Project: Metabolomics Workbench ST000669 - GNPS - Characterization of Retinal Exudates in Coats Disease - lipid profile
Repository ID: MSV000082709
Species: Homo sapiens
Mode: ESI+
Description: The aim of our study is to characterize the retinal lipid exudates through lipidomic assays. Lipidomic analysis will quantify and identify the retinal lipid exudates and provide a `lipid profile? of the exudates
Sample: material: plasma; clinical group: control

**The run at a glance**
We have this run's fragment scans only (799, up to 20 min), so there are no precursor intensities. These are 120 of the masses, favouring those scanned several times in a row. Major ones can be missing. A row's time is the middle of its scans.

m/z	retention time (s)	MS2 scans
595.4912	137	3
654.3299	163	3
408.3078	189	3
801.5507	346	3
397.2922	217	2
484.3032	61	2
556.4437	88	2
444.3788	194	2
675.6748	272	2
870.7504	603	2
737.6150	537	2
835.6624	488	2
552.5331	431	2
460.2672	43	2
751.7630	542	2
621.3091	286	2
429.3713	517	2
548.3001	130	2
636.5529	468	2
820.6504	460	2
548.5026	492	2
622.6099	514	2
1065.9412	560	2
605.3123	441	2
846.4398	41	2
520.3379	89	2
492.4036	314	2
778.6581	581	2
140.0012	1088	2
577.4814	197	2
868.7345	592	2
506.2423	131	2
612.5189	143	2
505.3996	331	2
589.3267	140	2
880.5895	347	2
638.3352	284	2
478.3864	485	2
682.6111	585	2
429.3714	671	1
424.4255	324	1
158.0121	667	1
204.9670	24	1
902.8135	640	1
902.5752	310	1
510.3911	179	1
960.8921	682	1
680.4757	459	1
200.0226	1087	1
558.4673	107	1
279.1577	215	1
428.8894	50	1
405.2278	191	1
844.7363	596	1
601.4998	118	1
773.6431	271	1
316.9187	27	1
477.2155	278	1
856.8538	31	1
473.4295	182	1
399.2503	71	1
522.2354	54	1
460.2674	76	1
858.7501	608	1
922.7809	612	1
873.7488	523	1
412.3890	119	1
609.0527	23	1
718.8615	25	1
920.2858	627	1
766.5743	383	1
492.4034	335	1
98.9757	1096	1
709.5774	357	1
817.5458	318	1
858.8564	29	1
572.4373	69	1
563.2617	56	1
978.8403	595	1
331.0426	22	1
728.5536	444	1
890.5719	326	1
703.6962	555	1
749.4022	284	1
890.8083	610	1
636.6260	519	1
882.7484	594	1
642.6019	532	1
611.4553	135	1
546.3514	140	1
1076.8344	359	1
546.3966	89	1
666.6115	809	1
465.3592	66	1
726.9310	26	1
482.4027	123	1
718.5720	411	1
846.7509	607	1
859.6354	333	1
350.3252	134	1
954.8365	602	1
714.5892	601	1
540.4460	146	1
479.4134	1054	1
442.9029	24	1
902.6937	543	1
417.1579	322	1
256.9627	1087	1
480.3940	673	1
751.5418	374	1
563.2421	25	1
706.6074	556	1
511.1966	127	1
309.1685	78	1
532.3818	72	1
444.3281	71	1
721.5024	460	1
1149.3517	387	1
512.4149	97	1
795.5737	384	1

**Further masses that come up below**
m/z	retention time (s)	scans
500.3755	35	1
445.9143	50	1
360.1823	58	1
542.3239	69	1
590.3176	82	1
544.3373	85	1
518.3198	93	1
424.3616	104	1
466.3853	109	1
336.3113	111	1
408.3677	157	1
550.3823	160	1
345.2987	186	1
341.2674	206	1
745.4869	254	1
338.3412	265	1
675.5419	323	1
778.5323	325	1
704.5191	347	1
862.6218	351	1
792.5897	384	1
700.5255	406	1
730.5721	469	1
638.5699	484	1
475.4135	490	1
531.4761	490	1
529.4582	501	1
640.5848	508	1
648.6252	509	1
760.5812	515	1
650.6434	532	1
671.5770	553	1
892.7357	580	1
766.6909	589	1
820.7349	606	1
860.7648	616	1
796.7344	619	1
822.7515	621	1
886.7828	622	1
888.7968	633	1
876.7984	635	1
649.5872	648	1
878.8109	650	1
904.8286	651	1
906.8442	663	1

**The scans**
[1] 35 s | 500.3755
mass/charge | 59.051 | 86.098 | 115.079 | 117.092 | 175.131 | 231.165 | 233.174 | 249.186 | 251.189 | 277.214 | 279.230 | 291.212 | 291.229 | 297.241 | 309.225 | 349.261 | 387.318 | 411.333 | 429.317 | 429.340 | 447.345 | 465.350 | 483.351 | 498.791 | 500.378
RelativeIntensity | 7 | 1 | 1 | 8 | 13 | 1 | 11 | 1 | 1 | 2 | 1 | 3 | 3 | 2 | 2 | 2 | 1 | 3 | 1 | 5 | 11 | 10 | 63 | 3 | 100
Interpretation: Tentatively PPG (8), CC(O)COC(C)COC(C)COC(C)COC(C)COC(C)COC(C)COC(C)CO or a related isomer (C24H50O9, [M+NH4]+). Likely class: Organooxygen compounds. A better scan would help confirm this.
Peaks:
m/z 117.092 C6H13O2+
m/z 233.174 C12H25O4+
m/z 483.351 C24H51O9+ loss of NH3
m/z 500.378 precursor
Ranked candidates for C24H50O9 [M+NH4]+:
PPG (8), CC(O)COC(C)COC(C)COC(C)COC(C)COC(C)COC(C)COC(C)CO 23%
something else 77%

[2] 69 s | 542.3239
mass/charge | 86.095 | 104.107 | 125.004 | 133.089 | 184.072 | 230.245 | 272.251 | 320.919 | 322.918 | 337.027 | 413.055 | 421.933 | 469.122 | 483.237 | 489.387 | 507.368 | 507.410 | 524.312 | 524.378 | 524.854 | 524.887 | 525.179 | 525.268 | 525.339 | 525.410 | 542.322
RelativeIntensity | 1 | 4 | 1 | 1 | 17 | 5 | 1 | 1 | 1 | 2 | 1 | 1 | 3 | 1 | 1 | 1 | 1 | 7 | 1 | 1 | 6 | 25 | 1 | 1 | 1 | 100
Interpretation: lysophosphatidylcholine; LPC 20:5; C28H48NO7P; [M+H]+. Double-bond position and branching are not determined.
Peaks:
m/z 86.095 C5H12N+
m/z 104.107 C5H14NO+
m/z 184.072 C5H15NO4P+
m/z 524.312 C28H47NO6P+ loss of H2O
m/z 542.322 precursor

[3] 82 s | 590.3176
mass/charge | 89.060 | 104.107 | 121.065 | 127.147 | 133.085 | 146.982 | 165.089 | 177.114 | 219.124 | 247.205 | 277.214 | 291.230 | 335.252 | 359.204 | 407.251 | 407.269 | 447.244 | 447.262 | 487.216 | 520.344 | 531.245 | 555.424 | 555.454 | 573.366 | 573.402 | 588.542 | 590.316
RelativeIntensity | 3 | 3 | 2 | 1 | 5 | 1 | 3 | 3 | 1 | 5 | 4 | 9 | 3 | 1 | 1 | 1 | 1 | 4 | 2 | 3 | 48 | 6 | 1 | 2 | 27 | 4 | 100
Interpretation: Likely the lipid LPC 22:6 (C30H50NO7P, [M+Na]+).
Peaks:
m/z 104.107 C5H14NO+
m/z 165.089 C8H14NaO2+
m/z 447.262 C24H41NaO4P+ loss of C6H9NO3
m/z 531.245 C27H41NaO7P+ loss of C3H9N
m/z 590.316 precursor

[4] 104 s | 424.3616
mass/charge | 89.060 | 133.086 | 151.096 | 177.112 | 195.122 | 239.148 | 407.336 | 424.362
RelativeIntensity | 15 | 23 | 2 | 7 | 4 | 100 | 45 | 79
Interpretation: Likely Laureth-5, CCCCCCCCCCCCOCCOCCOCCOCCOCCO or a close isomer (C22H46O6, [M+NH4]+). Likely class: Organooxygen compounds.
Peaks:
m/z 239.148 C10H23O6+ loss of C12H27N
m/z 407.336 C22H47O6+ loss of NH3
m/z 424.362 precursor

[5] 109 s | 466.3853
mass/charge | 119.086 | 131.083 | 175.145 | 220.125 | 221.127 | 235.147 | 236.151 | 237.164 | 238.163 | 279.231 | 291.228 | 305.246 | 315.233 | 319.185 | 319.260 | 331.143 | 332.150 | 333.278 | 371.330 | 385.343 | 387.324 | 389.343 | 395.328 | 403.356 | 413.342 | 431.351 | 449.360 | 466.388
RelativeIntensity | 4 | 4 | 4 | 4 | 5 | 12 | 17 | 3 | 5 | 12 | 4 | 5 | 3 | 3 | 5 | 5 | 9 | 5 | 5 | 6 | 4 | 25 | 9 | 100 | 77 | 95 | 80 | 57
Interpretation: A weak lead: FA 28:4;O2, C28H48O4, [M+NH4]+.
Peaks:
m/z 119.086 C9H11+
m/z 235.147 C18H19+
m/z 279.231 C18H31O2+ loss of C10H21NO2
m/z 305.246 C20H33O2+ loss of C8H19NO2
m/z 333.278 C22H37O2+ loss of C6H15NO2
m/z 371.330 C26H43O+
m/z 387.324 C26H43O2+
m/z 389.343 C26H45O2+ loss of C2H7NO2
m/z 395.328 C28H43O+
m/z 403.356 C27H47O2+ loss of CH5NO2
m/z 413.342 C28H45O2+ loss of 2 H2O + NH3
m/z 431.351 C28H47O3+ loss of H2O + NH3
m/z 449.360 C28H49O4+ loss of NH3
m/z 466.388 precursor

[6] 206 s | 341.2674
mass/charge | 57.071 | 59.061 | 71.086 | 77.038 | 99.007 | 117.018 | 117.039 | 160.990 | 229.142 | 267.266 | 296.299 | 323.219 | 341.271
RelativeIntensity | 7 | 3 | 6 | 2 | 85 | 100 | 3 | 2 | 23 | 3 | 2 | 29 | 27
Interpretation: Likely Bis(2-ethylhexyl), CCCCC(CC)COC(=O)C=CC(=O)OCC(CC)CCCC (C20H36O4, [M+H]+). Likely class: Fatty Acyls.
Peaks:
m/z 57.071 C4H9+
m/z 71.086 C5H11+
m/z 99.007 C4H3O3+
m/z 117.018 C4H5O4+
m/z 229.142 C12H21O4+ loss of C8H16
m/z 341.271 precursor
Ranked candidates for C20H36O4 [M+H]+:
Bis(2-ethylhexyl), CCCCC(CC)COC(=O)C=CC(=O)OCC(CC)CCCC 79%
something else 21%

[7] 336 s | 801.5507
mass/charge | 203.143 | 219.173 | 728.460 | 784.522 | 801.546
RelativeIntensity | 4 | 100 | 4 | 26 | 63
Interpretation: [M+NH4]+ of C48H69N3O6; best candidate, uncertain: Irganox 3114, CC(C)(C)c1cc(Cn2c(=O)n(Cc3cc(C(C)(C)C)c(O)c(C(C)(C)C)c3)c(=O)n(Cc3cc(C(C)(C)C)c(O)c(C(C)(C)C)c3)c2=O)cc(C(C)(C)C)c1O. Likely class: Benzene and substituted derivatives.
Peaks:
m/z 203.143 C14H19O+
m/z 219.173 C15H23O+
m/z 728.460 C44H62N3O6+ loss of C4H11N
m/z 784.522 C48H70N3O6+ loss of NH3
m/z 801.546 precursor
Ranked candidates for C48H69N3O6 [M+NH4]+:
Irganox 3114, CC(C)(C)c1cc(Cn2c(=O)n(Cc3cc(C(C)(C)C)c(O)c(C(C)(C)C)c3)c(=O)n(Cc3cc(C(C)(C)C)c(O)c(C(C)(C)C)c3)c2=O)cc(C(C)(C)C)c1O 66%
something else 34%

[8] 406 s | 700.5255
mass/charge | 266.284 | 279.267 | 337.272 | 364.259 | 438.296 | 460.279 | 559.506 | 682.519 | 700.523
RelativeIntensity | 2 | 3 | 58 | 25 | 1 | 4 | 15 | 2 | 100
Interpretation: A weak lead: PE O-34:3, C39H74NO7P, [M+H]+.
Peaks:
m/z 279.267 C19H35O+
m/z 337.272 C21H37O3+
m/z 364.259 C18H39NO4P+
m/z 460.279 C23H43NO6P+
m/z 559.506 C37H67O3+ loss of C2H8NO4P
m/z 700.523 precursor

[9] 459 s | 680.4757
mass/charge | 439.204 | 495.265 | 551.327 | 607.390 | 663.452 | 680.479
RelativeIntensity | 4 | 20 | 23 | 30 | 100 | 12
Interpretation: Likely Tris(2,4-di-tert-butylphenyl)phosphate, CC(C)(C)c1ccc(OP(=O)(Oc2ccc(C(C)(C)C)cc2C(C)(C)C)Oc2ccc(C(C)(C)C)cc2C(C)(C)C)c(C(C)(C)C)c1 (C42H63O4P, [M+NH4]+). Likely class: Organic phosphoric acids and derivatives.
Peaks:
m/z 439.204 C26H32O4P+
m/z 495.265 C30H40O4P+ loss of C12H27N
m/z 551.327 C34H48O4P+ loss of C8H19N
m/z 607.390 C38H56O4P+ loss of C4H11N
m/z 663.452 C42H64O4P+ loss of NH3
m/z 680.479 precursor
Ranked candidates for C42H63O4P [M+NH4]+:
Tris(2,4-di-tert-butylphenyl)phosphate, CC(C)(C)c1ccc(OP(=O)(Oc2ccc(C(C)(C)C)cc2C(C)(C)C)Oc2ccc(C(C)(C)C)cc2C(C)(C)C)c(C(C)(C)C)c1 73%
tris(3,5-ditert-butylphenyl) phosphate, CC(C)(C)c1cc(OP(=O)(Oc2cc(C(C)(C)C)cc(C(C)(C)C)c2)Oc2cc(C(C)(C)C)cc(C(C)(C)C)c2)cc(C(C)(C)C)c1 4%
something else 23%

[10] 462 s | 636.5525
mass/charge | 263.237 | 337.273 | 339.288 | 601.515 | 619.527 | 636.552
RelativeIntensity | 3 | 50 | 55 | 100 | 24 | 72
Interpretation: Level 3: DG 18:1_18:2 | C39H70O5 | [M+NH4]+.
Peaks:
m/z 337.273 C21H37O3+
m/z 339.288 C21H39O3+
m/z 601.515 C39H69O4+ loss of H2O + NH3
m/z 619.527 C39H71O5+ loss of NH3
m/z 636.552 precursor

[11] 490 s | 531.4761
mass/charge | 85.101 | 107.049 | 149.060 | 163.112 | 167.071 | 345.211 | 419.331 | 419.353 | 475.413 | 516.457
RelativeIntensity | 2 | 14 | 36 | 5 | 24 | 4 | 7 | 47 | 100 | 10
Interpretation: Likely Irganox 1076, CCCCCCCCCCCCCCCCCCOC(=O)CCc1cc(C(C)(C)C)c(O)c(C(C)(C)C)c1 or a close isomer (C35H62O3, [M+H]+). Likely class: Fatty Acyls.
Peaks:
m/z 107.049 C7H7O+
m/z 149.060 C9H9O2+
m/z 163.112 C11H15O+
m/z 167.071 C9H11O3+
m/z 419.353 C27H47O3+ loss of C8H16
m/z 475.413 C31H55O3+ loss of C4H8

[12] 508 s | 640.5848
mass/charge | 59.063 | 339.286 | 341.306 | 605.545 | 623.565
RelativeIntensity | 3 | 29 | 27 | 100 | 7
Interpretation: [M+NH4]+ of DG 18:0_18:1, C39H74O5 (rule-based lipid annotation).
Peaks:
m/z 341.306 C21H41O3+
m/z 623.565 C39H75O5+ loss of NH3

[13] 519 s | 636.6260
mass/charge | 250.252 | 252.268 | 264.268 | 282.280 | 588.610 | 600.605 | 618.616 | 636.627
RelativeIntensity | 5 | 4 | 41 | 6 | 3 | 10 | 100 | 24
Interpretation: Lipid: Cer 18:1;O2/23:0 (C41H81NO3, [M+H]+). Double-bond positions are not determined.
Peaks:
m/z 250.252 C17H32N+
m/z 264.268 C18H34N+
m/z 282.280 C18H36NO+
m/z 600.605 C41H78NO+ loss of 2 H2O
m/z 618.616 C41H80NO2+ loss of H2O
m/z 636.627 precursor

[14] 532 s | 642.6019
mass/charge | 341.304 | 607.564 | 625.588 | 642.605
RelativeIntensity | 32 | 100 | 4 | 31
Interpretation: Lipid: DG 18:0_18:0 (C39H76O5, [M+NH4]+).
Peaks:
m/z 341.304 C21H41O3+
m/z 607.564 C39H75O4+ loss of H2O + NH3
m/z 642.605 precursor

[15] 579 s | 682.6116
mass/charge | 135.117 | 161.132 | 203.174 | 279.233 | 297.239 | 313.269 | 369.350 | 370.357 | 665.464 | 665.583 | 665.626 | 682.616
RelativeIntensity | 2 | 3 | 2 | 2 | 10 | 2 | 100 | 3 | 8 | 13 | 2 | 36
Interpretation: [M+NH4]+ of CE 18:2;O, C45H76O3.
Peaks:
m/z 369.350 C27H45+
m/z 665.583 C45H77O3+ loss of NH3
m/z 682.616 precursor

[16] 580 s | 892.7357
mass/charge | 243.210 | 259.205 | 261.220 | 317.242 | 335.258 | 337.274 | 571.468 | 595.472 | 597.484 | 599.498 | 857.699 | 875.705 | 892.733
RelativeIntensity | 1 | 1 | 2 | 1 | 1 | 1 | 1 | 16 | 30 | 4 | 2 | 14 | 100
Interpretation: triacylglycerol; TG 54:8; C57H94O6; [M+NH4]+.
Peaks:
m/z 261.220 C18H29O+
m/z 595.472 C39H63O4+
m/z 597.484 C39H65O4+
m/z 857.699 C57H93O5+ loss of H2O + NH3
m/z 875.705 C57H95O6+ loss of NH3
m/z 892.733 precursor

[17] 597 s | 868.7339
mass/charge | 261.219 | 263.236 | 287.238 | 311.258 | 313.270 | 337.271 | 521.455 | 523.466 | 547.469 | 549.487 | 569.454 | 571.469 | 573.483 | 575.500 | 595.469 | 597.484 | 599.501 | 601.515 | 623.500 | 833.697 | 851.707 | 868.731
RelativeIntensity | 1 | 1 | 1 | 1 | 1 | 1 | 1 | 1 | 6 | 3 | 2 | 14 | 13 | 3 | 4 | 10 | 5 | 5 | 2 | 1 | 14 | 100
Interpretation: [M+NH4]+ of TG 52:6, C55H94O6 (rule-based lipid annotation).
Peaks:
m/z 261.219 C18H29O+
m/z 263.236 C18H31O+
m/z 337.271 C21H37O3+
m/z 521.455 C33H61O4+
m/z 547.469 C35H63O4+
m/z 549.487 C35H65O4+
m/z 569.454 C37H61O4+
m/z 571.469 C37H63O4+
m/z 573.483 C37H65O4+
m/z 575.500 C37H67O4+
m/z 595.469 C39H63O4+
m/z 597.484 C39H65O4+
m/z 599.501 C39H67O4+
m/z 601.515 C39H69O4+
m/z 623.500 C41H67O4+
m/z 833.697 C55H93O5+ loss of H2O + NH3
m/z 851.707 C55H95O6+ loss of NH3
m/z 868.731 precursor

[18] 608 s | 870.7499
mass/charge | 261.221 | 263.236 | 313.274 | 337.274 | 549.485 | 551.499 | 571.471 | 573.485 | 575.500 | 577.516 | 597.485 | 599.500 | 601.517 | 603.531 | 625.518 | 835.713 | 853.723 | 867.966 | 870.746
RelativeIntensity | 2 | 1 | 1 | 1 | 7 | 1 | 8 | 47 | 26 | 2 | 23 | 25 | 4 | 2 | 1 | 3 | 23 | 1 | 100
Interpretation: triacylglycerol; TG 52:5; C55H96O6; [M+NH4]+.
Peaks:
m/z 261.221 C18H29O+
m/z 549.485 C35H65O4+
m/z 571.471 C37H63O4+
m/z 573.485 C37H65O4+
m/z 575.500 C37H67O4+
m/z 577.516 C37H69O4+
m/z 597.485 C39H65O4+
m/z 599.500 C39H67O4+
m/z 601.517 C39H69O4+
m/z 835.713 C55H95O5+ loss of H2O + NH3
m/z 853.723 C55H97O6+ loss of NH3
m/z 870.746 precursor

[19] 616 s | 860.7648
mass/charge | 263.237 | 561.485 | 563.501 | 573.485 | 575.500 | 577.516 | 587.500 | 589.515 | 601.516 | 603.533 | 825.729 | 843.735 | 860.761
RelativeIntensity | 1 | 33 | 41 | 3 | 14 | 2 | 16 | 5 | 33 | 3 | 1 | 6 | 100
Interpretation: [M+NH4]+ of TG 51:3, C54H98O6 (rule-based lipid annotation).
Peaks:
m/z 561.485 C36H65O4+
m/z 563.501 C36H67O4+
m/z 573.485 C37H65O4+
m/z 575.500 C37H67O4+
m/z 587.500 C38H67O4+
m/z 589.515 C38H69O4+
m/z 601.516 C39H69O4+
m/z 603.533 C39H71O4+
m/z 860.761 precursor

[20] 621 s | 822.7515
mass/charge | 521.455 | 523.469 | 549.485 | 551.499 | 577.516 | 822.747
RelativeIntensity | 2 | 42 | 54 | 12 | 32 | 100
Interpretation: Level 3: TG 48:1 | C51H96O6 | [M+NH4]+.
Peaks:
m/z 523.469 C33H63O4+
m/z 549.485 C35H65O4+
m/z 551.499 C35H67O4+
m/z 577.516 C37H69O4+
m/z 822.747 precursor

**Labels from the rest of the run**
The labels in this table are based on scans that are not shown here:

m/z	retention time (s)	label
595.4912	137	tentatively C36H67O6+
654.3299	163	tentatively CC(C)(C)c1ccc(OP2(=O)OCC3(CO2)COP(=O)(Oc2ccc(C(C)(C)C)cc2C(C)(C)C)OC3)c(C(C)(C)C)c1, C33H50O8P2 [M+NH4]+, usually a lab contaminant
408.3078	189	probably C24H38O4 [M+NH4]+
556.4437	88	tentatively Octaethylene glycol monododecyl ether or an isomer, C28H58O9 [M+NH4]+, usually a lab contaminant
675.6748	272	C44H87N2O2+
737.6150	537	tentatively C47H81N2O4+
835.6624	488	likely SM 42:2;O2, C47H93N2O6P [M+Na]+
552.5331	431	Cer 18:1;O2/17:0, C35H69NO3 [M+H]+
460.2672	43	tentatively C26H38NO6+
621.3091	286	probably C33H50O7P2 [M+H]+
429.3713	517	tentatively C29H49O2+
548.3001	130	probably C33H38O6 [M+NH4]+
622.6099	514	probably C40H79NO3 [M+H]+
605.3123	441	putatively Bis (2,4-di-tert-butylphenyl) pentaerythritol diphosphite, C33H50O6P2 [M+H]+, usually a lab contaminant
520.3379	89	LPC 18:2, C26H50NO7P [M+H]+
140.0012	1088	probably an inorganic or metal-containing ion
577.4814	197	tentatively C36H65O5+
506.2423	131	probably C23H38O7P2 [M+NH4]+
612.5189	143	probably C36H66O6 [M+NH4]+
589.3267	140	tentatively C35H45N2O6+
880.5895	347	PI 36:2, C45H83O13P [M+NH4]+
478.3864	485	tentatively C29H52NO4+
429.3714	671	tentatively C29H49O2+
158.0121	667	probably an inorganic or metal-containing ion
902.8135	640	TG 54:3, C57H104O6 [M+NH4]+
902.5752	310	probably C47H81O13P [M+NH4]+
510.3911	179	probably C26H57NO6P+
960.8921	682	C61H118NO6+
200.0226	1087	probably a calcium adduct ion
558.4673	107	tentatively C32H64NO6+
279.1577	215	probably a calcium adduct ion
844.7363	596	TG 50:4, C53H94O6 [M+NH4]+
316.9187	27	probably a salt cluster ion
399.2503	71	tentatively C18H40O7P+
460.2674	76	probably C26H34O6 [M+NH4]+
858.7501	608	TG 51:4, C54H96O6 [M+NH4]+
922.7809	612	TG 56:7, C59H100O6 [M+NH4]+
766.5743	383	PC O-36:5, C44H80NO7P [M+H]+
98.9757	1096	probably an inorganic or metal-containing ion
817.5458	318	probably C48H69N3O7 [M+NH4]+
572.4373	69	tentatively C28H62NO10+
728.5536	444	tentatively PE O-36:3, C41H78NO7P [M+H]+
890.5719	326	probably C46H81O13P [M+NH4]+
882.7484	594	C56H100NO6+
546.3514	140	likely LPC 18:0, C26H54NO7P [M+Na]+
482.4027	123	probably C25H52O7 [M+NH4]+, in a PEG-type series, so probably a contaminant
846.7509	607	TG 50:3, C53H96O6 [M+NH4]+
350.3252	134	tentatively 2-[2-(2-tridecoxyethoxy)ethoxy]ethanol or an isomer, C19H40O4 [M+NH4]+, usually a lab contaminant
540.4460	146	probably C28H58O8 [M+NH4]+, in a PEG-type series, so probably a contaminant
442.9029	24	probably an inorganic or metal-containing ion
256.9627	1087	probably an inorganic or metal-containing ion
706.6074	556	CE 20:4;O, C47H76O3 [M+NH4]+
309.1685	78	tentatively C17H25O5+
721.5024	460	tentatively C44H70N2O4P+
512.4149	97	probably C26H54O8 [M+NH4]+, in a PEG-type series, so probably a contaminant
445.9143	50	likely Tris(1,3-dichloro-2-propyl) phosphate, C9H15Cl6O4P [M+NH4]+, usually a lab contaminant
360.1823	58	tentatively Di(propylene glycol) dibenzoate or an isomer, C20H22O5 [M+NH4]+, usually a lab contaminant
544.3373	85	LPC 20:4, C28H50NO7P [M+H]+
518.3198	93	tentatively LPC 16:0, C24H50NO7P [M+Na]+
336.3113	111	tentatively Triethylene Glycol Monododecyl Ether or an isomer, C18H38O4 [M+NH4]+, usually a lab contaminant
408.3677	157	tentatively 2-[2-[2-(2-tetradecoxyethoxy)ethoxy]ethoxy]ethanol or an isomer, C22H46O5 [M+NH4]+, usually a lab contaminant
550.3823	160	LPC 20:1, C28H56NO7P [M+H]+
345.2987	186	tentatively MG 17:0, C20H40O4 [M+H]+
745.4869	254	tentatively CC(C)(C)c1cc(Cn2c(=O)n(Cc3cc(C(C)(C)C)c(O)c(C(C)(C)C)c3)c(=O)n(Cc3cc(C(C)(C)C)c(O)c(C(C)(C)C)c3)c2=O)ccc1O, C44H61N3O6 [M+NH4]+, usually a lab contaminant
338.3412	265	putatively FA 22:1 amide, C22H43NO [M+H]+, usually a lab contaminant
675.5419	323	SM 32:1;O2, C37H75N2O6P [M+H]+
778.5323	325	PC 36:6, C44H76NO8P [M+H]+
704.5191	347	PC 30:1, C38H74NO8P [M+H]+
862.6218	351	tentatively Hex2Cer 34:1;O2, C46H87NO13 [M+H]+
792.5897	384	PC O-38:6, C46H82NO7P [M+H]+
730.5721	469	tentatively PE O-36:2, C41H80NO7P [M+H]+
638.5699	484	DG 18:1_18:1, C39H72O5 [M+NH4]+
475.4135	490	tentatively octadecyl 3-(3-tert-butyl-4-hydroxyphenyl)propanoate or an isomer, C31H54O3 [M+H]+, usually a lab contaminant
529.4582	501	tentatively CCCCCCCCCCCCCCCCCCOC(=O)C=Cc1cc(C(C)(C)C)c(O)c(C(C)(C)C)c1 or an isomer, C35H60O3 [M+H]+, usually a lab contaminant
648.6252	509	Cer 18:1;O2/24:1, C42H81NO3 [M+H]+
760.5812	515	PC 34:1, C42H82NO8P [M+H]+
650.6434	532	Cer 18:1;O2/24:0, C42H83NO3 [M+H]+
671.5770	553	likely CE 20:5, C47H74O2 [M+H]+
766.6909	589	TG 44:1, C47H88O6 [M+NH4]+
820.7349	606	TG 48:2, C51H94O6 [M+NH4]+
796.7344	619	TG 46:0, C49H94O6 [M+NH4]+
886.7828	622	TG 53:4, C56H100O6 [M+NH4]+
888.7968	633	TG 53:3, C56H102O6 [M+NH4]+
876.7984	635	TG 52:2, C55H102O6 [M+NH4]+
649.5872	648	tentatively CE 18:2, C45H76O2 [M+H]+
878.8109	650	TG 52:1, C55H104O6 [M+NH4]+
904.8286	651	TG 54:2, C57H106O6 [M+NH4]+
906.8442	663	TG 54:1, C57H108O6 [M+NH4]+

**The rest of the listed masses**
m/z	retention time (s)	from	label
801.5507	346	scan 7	tentatively Irganox 3114, C48H69N3O6 [M+NH4]+, usually a lab contaminant
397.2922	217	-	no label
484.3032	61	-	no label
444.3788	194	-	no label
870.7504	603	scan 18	TG 52:5, C55H96O6 [M+NH4]+
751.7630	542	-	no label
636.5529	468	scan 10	DG 18:1_18:2, C39H70O5 [M+NH4]+
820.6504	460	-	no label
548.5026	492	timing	probably [M+NH4]+ of the molecule that gives 531.4761 (likely Irganox 1076 or an isomer), usually a lab contaminant
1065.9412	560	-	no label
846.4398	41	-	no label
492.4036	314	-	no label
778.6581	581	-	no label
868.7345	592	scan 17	TG 52:6, C55H94O6 [M+NH4]+
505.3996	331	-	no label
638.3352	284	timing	probably [M+NH4]+ of the molecule that gives 621.3091 (C33H50O7P2)
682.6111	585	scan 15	CE 18:2;O, C45H76O3 [M+NH4]+
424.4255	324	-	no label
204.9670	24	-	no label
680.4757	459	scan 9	likely Tris(2,4-di-tert-butylphenyl)phosphate, C42H63O4P [M+NH4]+, usually a lab contaminant
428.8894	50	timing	probably [M+H]+ of the molecule that gives 445.9143 (likely Tris(1,3-dichloro-2-propyl) phosphate), usually a lab contaminant
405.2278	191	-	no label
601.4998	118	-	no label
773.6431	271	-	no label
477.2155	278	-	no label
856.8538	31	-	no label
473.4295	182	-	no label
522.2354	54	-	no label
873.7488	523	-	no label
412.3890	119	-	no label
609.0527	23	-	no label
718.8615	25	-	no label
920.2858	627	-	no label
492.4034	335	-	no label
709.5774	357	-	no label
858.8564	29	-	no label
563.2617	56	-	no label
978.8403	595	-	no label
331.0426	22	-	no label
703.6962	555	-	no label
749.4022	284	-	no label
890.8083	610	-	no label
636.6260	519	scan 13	Cer 18:1;O2/23:0, C41H81NO3 [M+H]+
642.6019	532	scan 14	DG 18:0_18:0, C39H76O5 [M+NH4]+
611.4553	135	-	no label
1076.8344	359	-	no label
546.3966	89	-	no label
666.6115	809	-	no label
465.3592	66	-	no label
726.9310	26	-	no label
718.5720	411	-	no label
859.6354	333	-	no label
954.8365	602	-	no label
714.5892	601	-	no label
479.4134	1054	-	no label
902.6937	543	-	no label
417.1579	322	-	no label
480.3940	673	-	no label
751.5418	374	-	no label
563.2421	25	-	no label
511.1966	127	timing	probably [M+Na]+ of the molecule that gives 506.2423 (C23H38O7P2)
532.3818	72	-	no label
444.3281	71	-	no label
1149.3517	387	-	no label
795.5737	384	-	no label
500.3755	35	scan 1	tentatively PPG (8) or an isomer, C24H50O9 [M+NH4]+, usually a lab contaminant
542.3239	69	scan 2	LPC 20:5, C28H48NO7P [M+H]+
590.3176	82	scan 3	likely LPC 22:6, C30H50NO7P [M+Na]+
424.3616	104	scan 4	likely Laureth-5 or an isomer, C22H46O6 [M+NH4]+, usually a lab contaminant
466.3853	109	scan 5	tentatively FA 28:4;O2, C28H48O4 [M+NH4]+
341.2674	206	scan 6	likely Bis(2-ethylhexyl), C20H36O4 [M+H]+, usually a lab contaminant
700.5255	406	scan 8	tentatively PE O-34:3, C39H74NO7P [M+H]+
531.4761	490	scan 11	likely Irganox 1076 or an isomer, C35H62O3 [M+H]+, usually a lab contaminant
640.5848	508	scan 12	DG 18:0_18:1, C39H74O5 [M+NH4]+
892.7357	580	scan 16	TG 54:8, C57H94O6 [M+NH4]+
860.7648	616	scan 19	TG 51:3, C54H98O6 [M+NH4]+
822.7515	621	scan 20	TG 48:1, C51H96O6 [M+NH4]+

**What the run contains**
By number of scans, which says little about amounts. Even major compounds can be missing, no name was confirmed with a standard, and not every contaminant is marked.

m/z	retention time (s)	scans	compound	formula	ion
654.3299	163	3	tentatively CC(C)(C)c1ccc(OP2(=O)OCC3(CO2)COP(=O)(Oc2ccc(C(C)(C)C)cc2C(C)(C)C)OC3)c(C(C)(C)C)c1, usually a lab contaminant	C33H50O8P2	[M+NH4]+
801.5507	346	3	tentatively Irganox 3114, usually a lab contaminant	C48H69N3O6	[M+NH4]+
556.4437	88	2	tentatively Octaethylene glycol monododecyl ether or an isomer, usually a lab contaminant	C28H58O9	[M+NH4]+
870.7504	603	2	TG 52:5	C55H96O6	[M+NH4]+
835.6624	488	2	likely SM 42:2;O2	C47H93N2O6P	[M+Na]+
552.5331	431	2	Cer 18:1;O2/17:0	C35H69NO3	[M+H]+
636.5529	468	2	DG 18:1_18:2	C39H70O5	[M+NH4]+
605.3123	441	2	putatively Bis (2,4-di-tert-butylphenyl) pentaerythritol diphosphite, usually a lab contaminant	C33H50O6P2	[M+H]+
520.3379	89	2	LPC 18:2	C26H50NO7P	[M+H]+
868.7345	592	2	TG 52:6	C55H94O6	[M+NH4]+
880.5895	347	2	PI 36:2	C45H83O13P	[M+NH4]+
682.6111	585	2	CE 18:2;O	C45H76O3	[M+NH4]+
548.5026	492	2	likely Irganox 1076 or an isomer, usually a lab contaminant	C35H62O3	probably [M+NH4]+
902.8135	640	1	TG 54:3	C57H104O6	[M+NH4]+
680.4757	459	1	likely Tris(2,4-di-tert-butylphenyl)phosphate, usually a lab contaminant	C42H63O4P	[M+NH4]+
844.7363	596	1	TG 50:4	C53H94O6	[M+NH4]+
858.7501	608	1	TG 51:4	C54H96O6	[M+NH4]+
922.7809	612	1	TG 56:7	C59H100O6	[M+NH4]+
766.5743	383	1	PC O-36:5	C44H80NO7P	[M+H]+
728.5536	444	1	tentatively PE O-36:3	C41H78NO7P	[M+H]+
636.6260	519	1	Cer 18:1;O2/23:0	C41H81NO3	[M+H]+
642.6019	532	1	DG 18:0_18:0	C39H76O5	[M+NH4]+
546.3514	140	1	likely LPC 18:0	C26H54NO7P	[M+Na]+
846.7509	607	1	TG 50:3	C53H96O6	[M+NH4]+
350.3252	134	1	tentatively 2-[2-(2-tridecoxyethoxy)ethoxy]ethanol or an isomer, usually a lab contaminant	C19H40O4	[M+NH4]+
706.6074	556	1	CE 20:4;O	C47H76O3	[M+NH4]+
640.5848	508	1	DG 18:0_18:1	C39H74O5	[M+NH4]+
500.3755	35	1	tentatively PPG (8) or an isomer, usually a lab contaminant	C24H50O9	[M+NH4]+
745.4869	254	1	tentatively CC(C)(C)c1cc(Cn2c(=O)n(Cc3cc(C(C)(C)C)c(O)c(C(C)(C)C)c3)c(=O)n(Cc3cc(C(C)(C)C)c(O)c(C(C)(C)C)c3)c2=O)ccc1O, usually a lab contaminant	C44H61N3O6	[M+NH4]+
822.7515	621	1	TG 48:1	C51H96O6	[M+NH4]+
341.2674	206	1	likely Bis(2-ethylhexyl), usually a lab contaminant	C20H36O4	[M+H]+
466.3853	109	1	tentatively FA 28:4;O2	C28H48O4	[M+NH4]+
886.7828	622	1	TG 53:4	C56H100O6	[M+NH4]+
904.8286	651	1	TG 54:2	C57H106O6	[M+NH4]+
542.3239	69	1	LPC 20:5	C28H48NO7P	[M+H]+
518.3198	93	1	tentatively LPC 16:0	C24H50NO7P	[M+Na]+
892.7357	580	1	TG 54:8	C57H94O6	[M+NH4]+
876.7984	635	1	TG 52:2	C55H102O6	[M+NH4]+
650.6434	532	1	Cer 18:1;O2/24:0	C42H83NO3	[M+H]+
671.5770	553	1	likely CE 20:5	C47H74O2	[M+H]+
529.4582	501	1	tentatively CCCCCCCCCCCCCCCCCCOC(=O)C=Cc1cc(C(C)(C)C)c(O)c(C(C)(C)C)c1 or an isomer, usually a lab contaminant	C35H60O3	[M+H]+
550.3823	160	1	LPC 20:1	C28H56NO7P	[M+H]+
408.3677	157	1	tentatively 2-[2-[2-(2-tetradecoxyethoxy)ethoxy]ethoxy]ethanol or an isomer, usually a lab contaminant	C22H46O5	[M+NH4]+
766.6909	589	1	TG 44:1	C47H88O6	[M+NH4]+
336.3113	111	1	tentatively Triethylene Glycol Monododecyl Ether or an isomer, usually a lab contaminant	C18H38O4	[M+NH4]+
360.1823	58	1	tentatively Di(propylene glycol) dibenzoate or an isomer, usually a lab contaminant	C20H22O5	[M+NH4]+
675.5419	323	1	SM 32:1;O2	C37H75N2O6P	[M+H]+
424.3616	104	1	likely Laureth-5 or an isomer, usually a lab contaminant	C22H46O6	[M+NH4]+
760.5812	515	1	PC 34:1	C42H82NO8P	[M+H]+
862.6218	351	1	tentatively Hex2Cer 34:1;O2	C46H87NO13	[M+H]+
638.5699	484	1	DG 18:1_18:1	C39H72O5	[M+NH4]+
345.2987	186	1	tentatively MG 17:0	C20H40O4	[M+H]+
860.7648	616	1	TG 51:3	C54H98O6	[M+NH4]+
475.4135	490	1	tentatively octadecyl 3-(3-tert-butyl-4-hydroxyphenyl)propanoate or an isomer, usually a lab contaminant	C31H54O3	[M+H]+
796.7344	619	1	TG 46:0	C49H94O6	[M+NH4]+
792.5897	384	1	PC O-38:6	C46H82NO7P	[M+H]+
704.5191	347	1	PC 30:1	C38H74NO8P	[M+H]+
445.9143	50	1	likely Tris(1,3-dichloro-2-propyl) phosphate, usually a lab contaminant	C9H15Cl6O4P	[M+NH4]+
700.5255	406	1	tentatively PE O-34:3	C39H74NO7P	[M+H]+
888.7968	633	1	TG 53:3	C56H102O6	[M+NH4]+
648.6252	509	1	Cer 18:1;O2/24:1	C42H81NO3	[M+H]+
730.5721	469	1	tentatively PE O-36:2	C41H80NO7P	[M+H]+
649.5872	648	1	tentatively CE 18:2	C45H76O2	[M+H]+
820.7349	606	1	TG 48:2	C51H94O6	[M+NH4]+
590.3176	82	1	likely LPC 22:6	C30H50NO7P	[M+Na]+
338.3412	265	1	putatively FA 22:1 amide, usually a lab contaminant	C22H43NO	[M+H]+
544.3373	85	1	LPC 20:4	C28H50NO7P	[M+H]+
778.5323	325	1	PC 36:6	C44H76NO8P	[M+H]+
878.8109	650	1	TG 52:1	C55H104O6	[M+NH4]+
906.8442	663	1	TG 54:1	C57H108O6	[M+NH4]+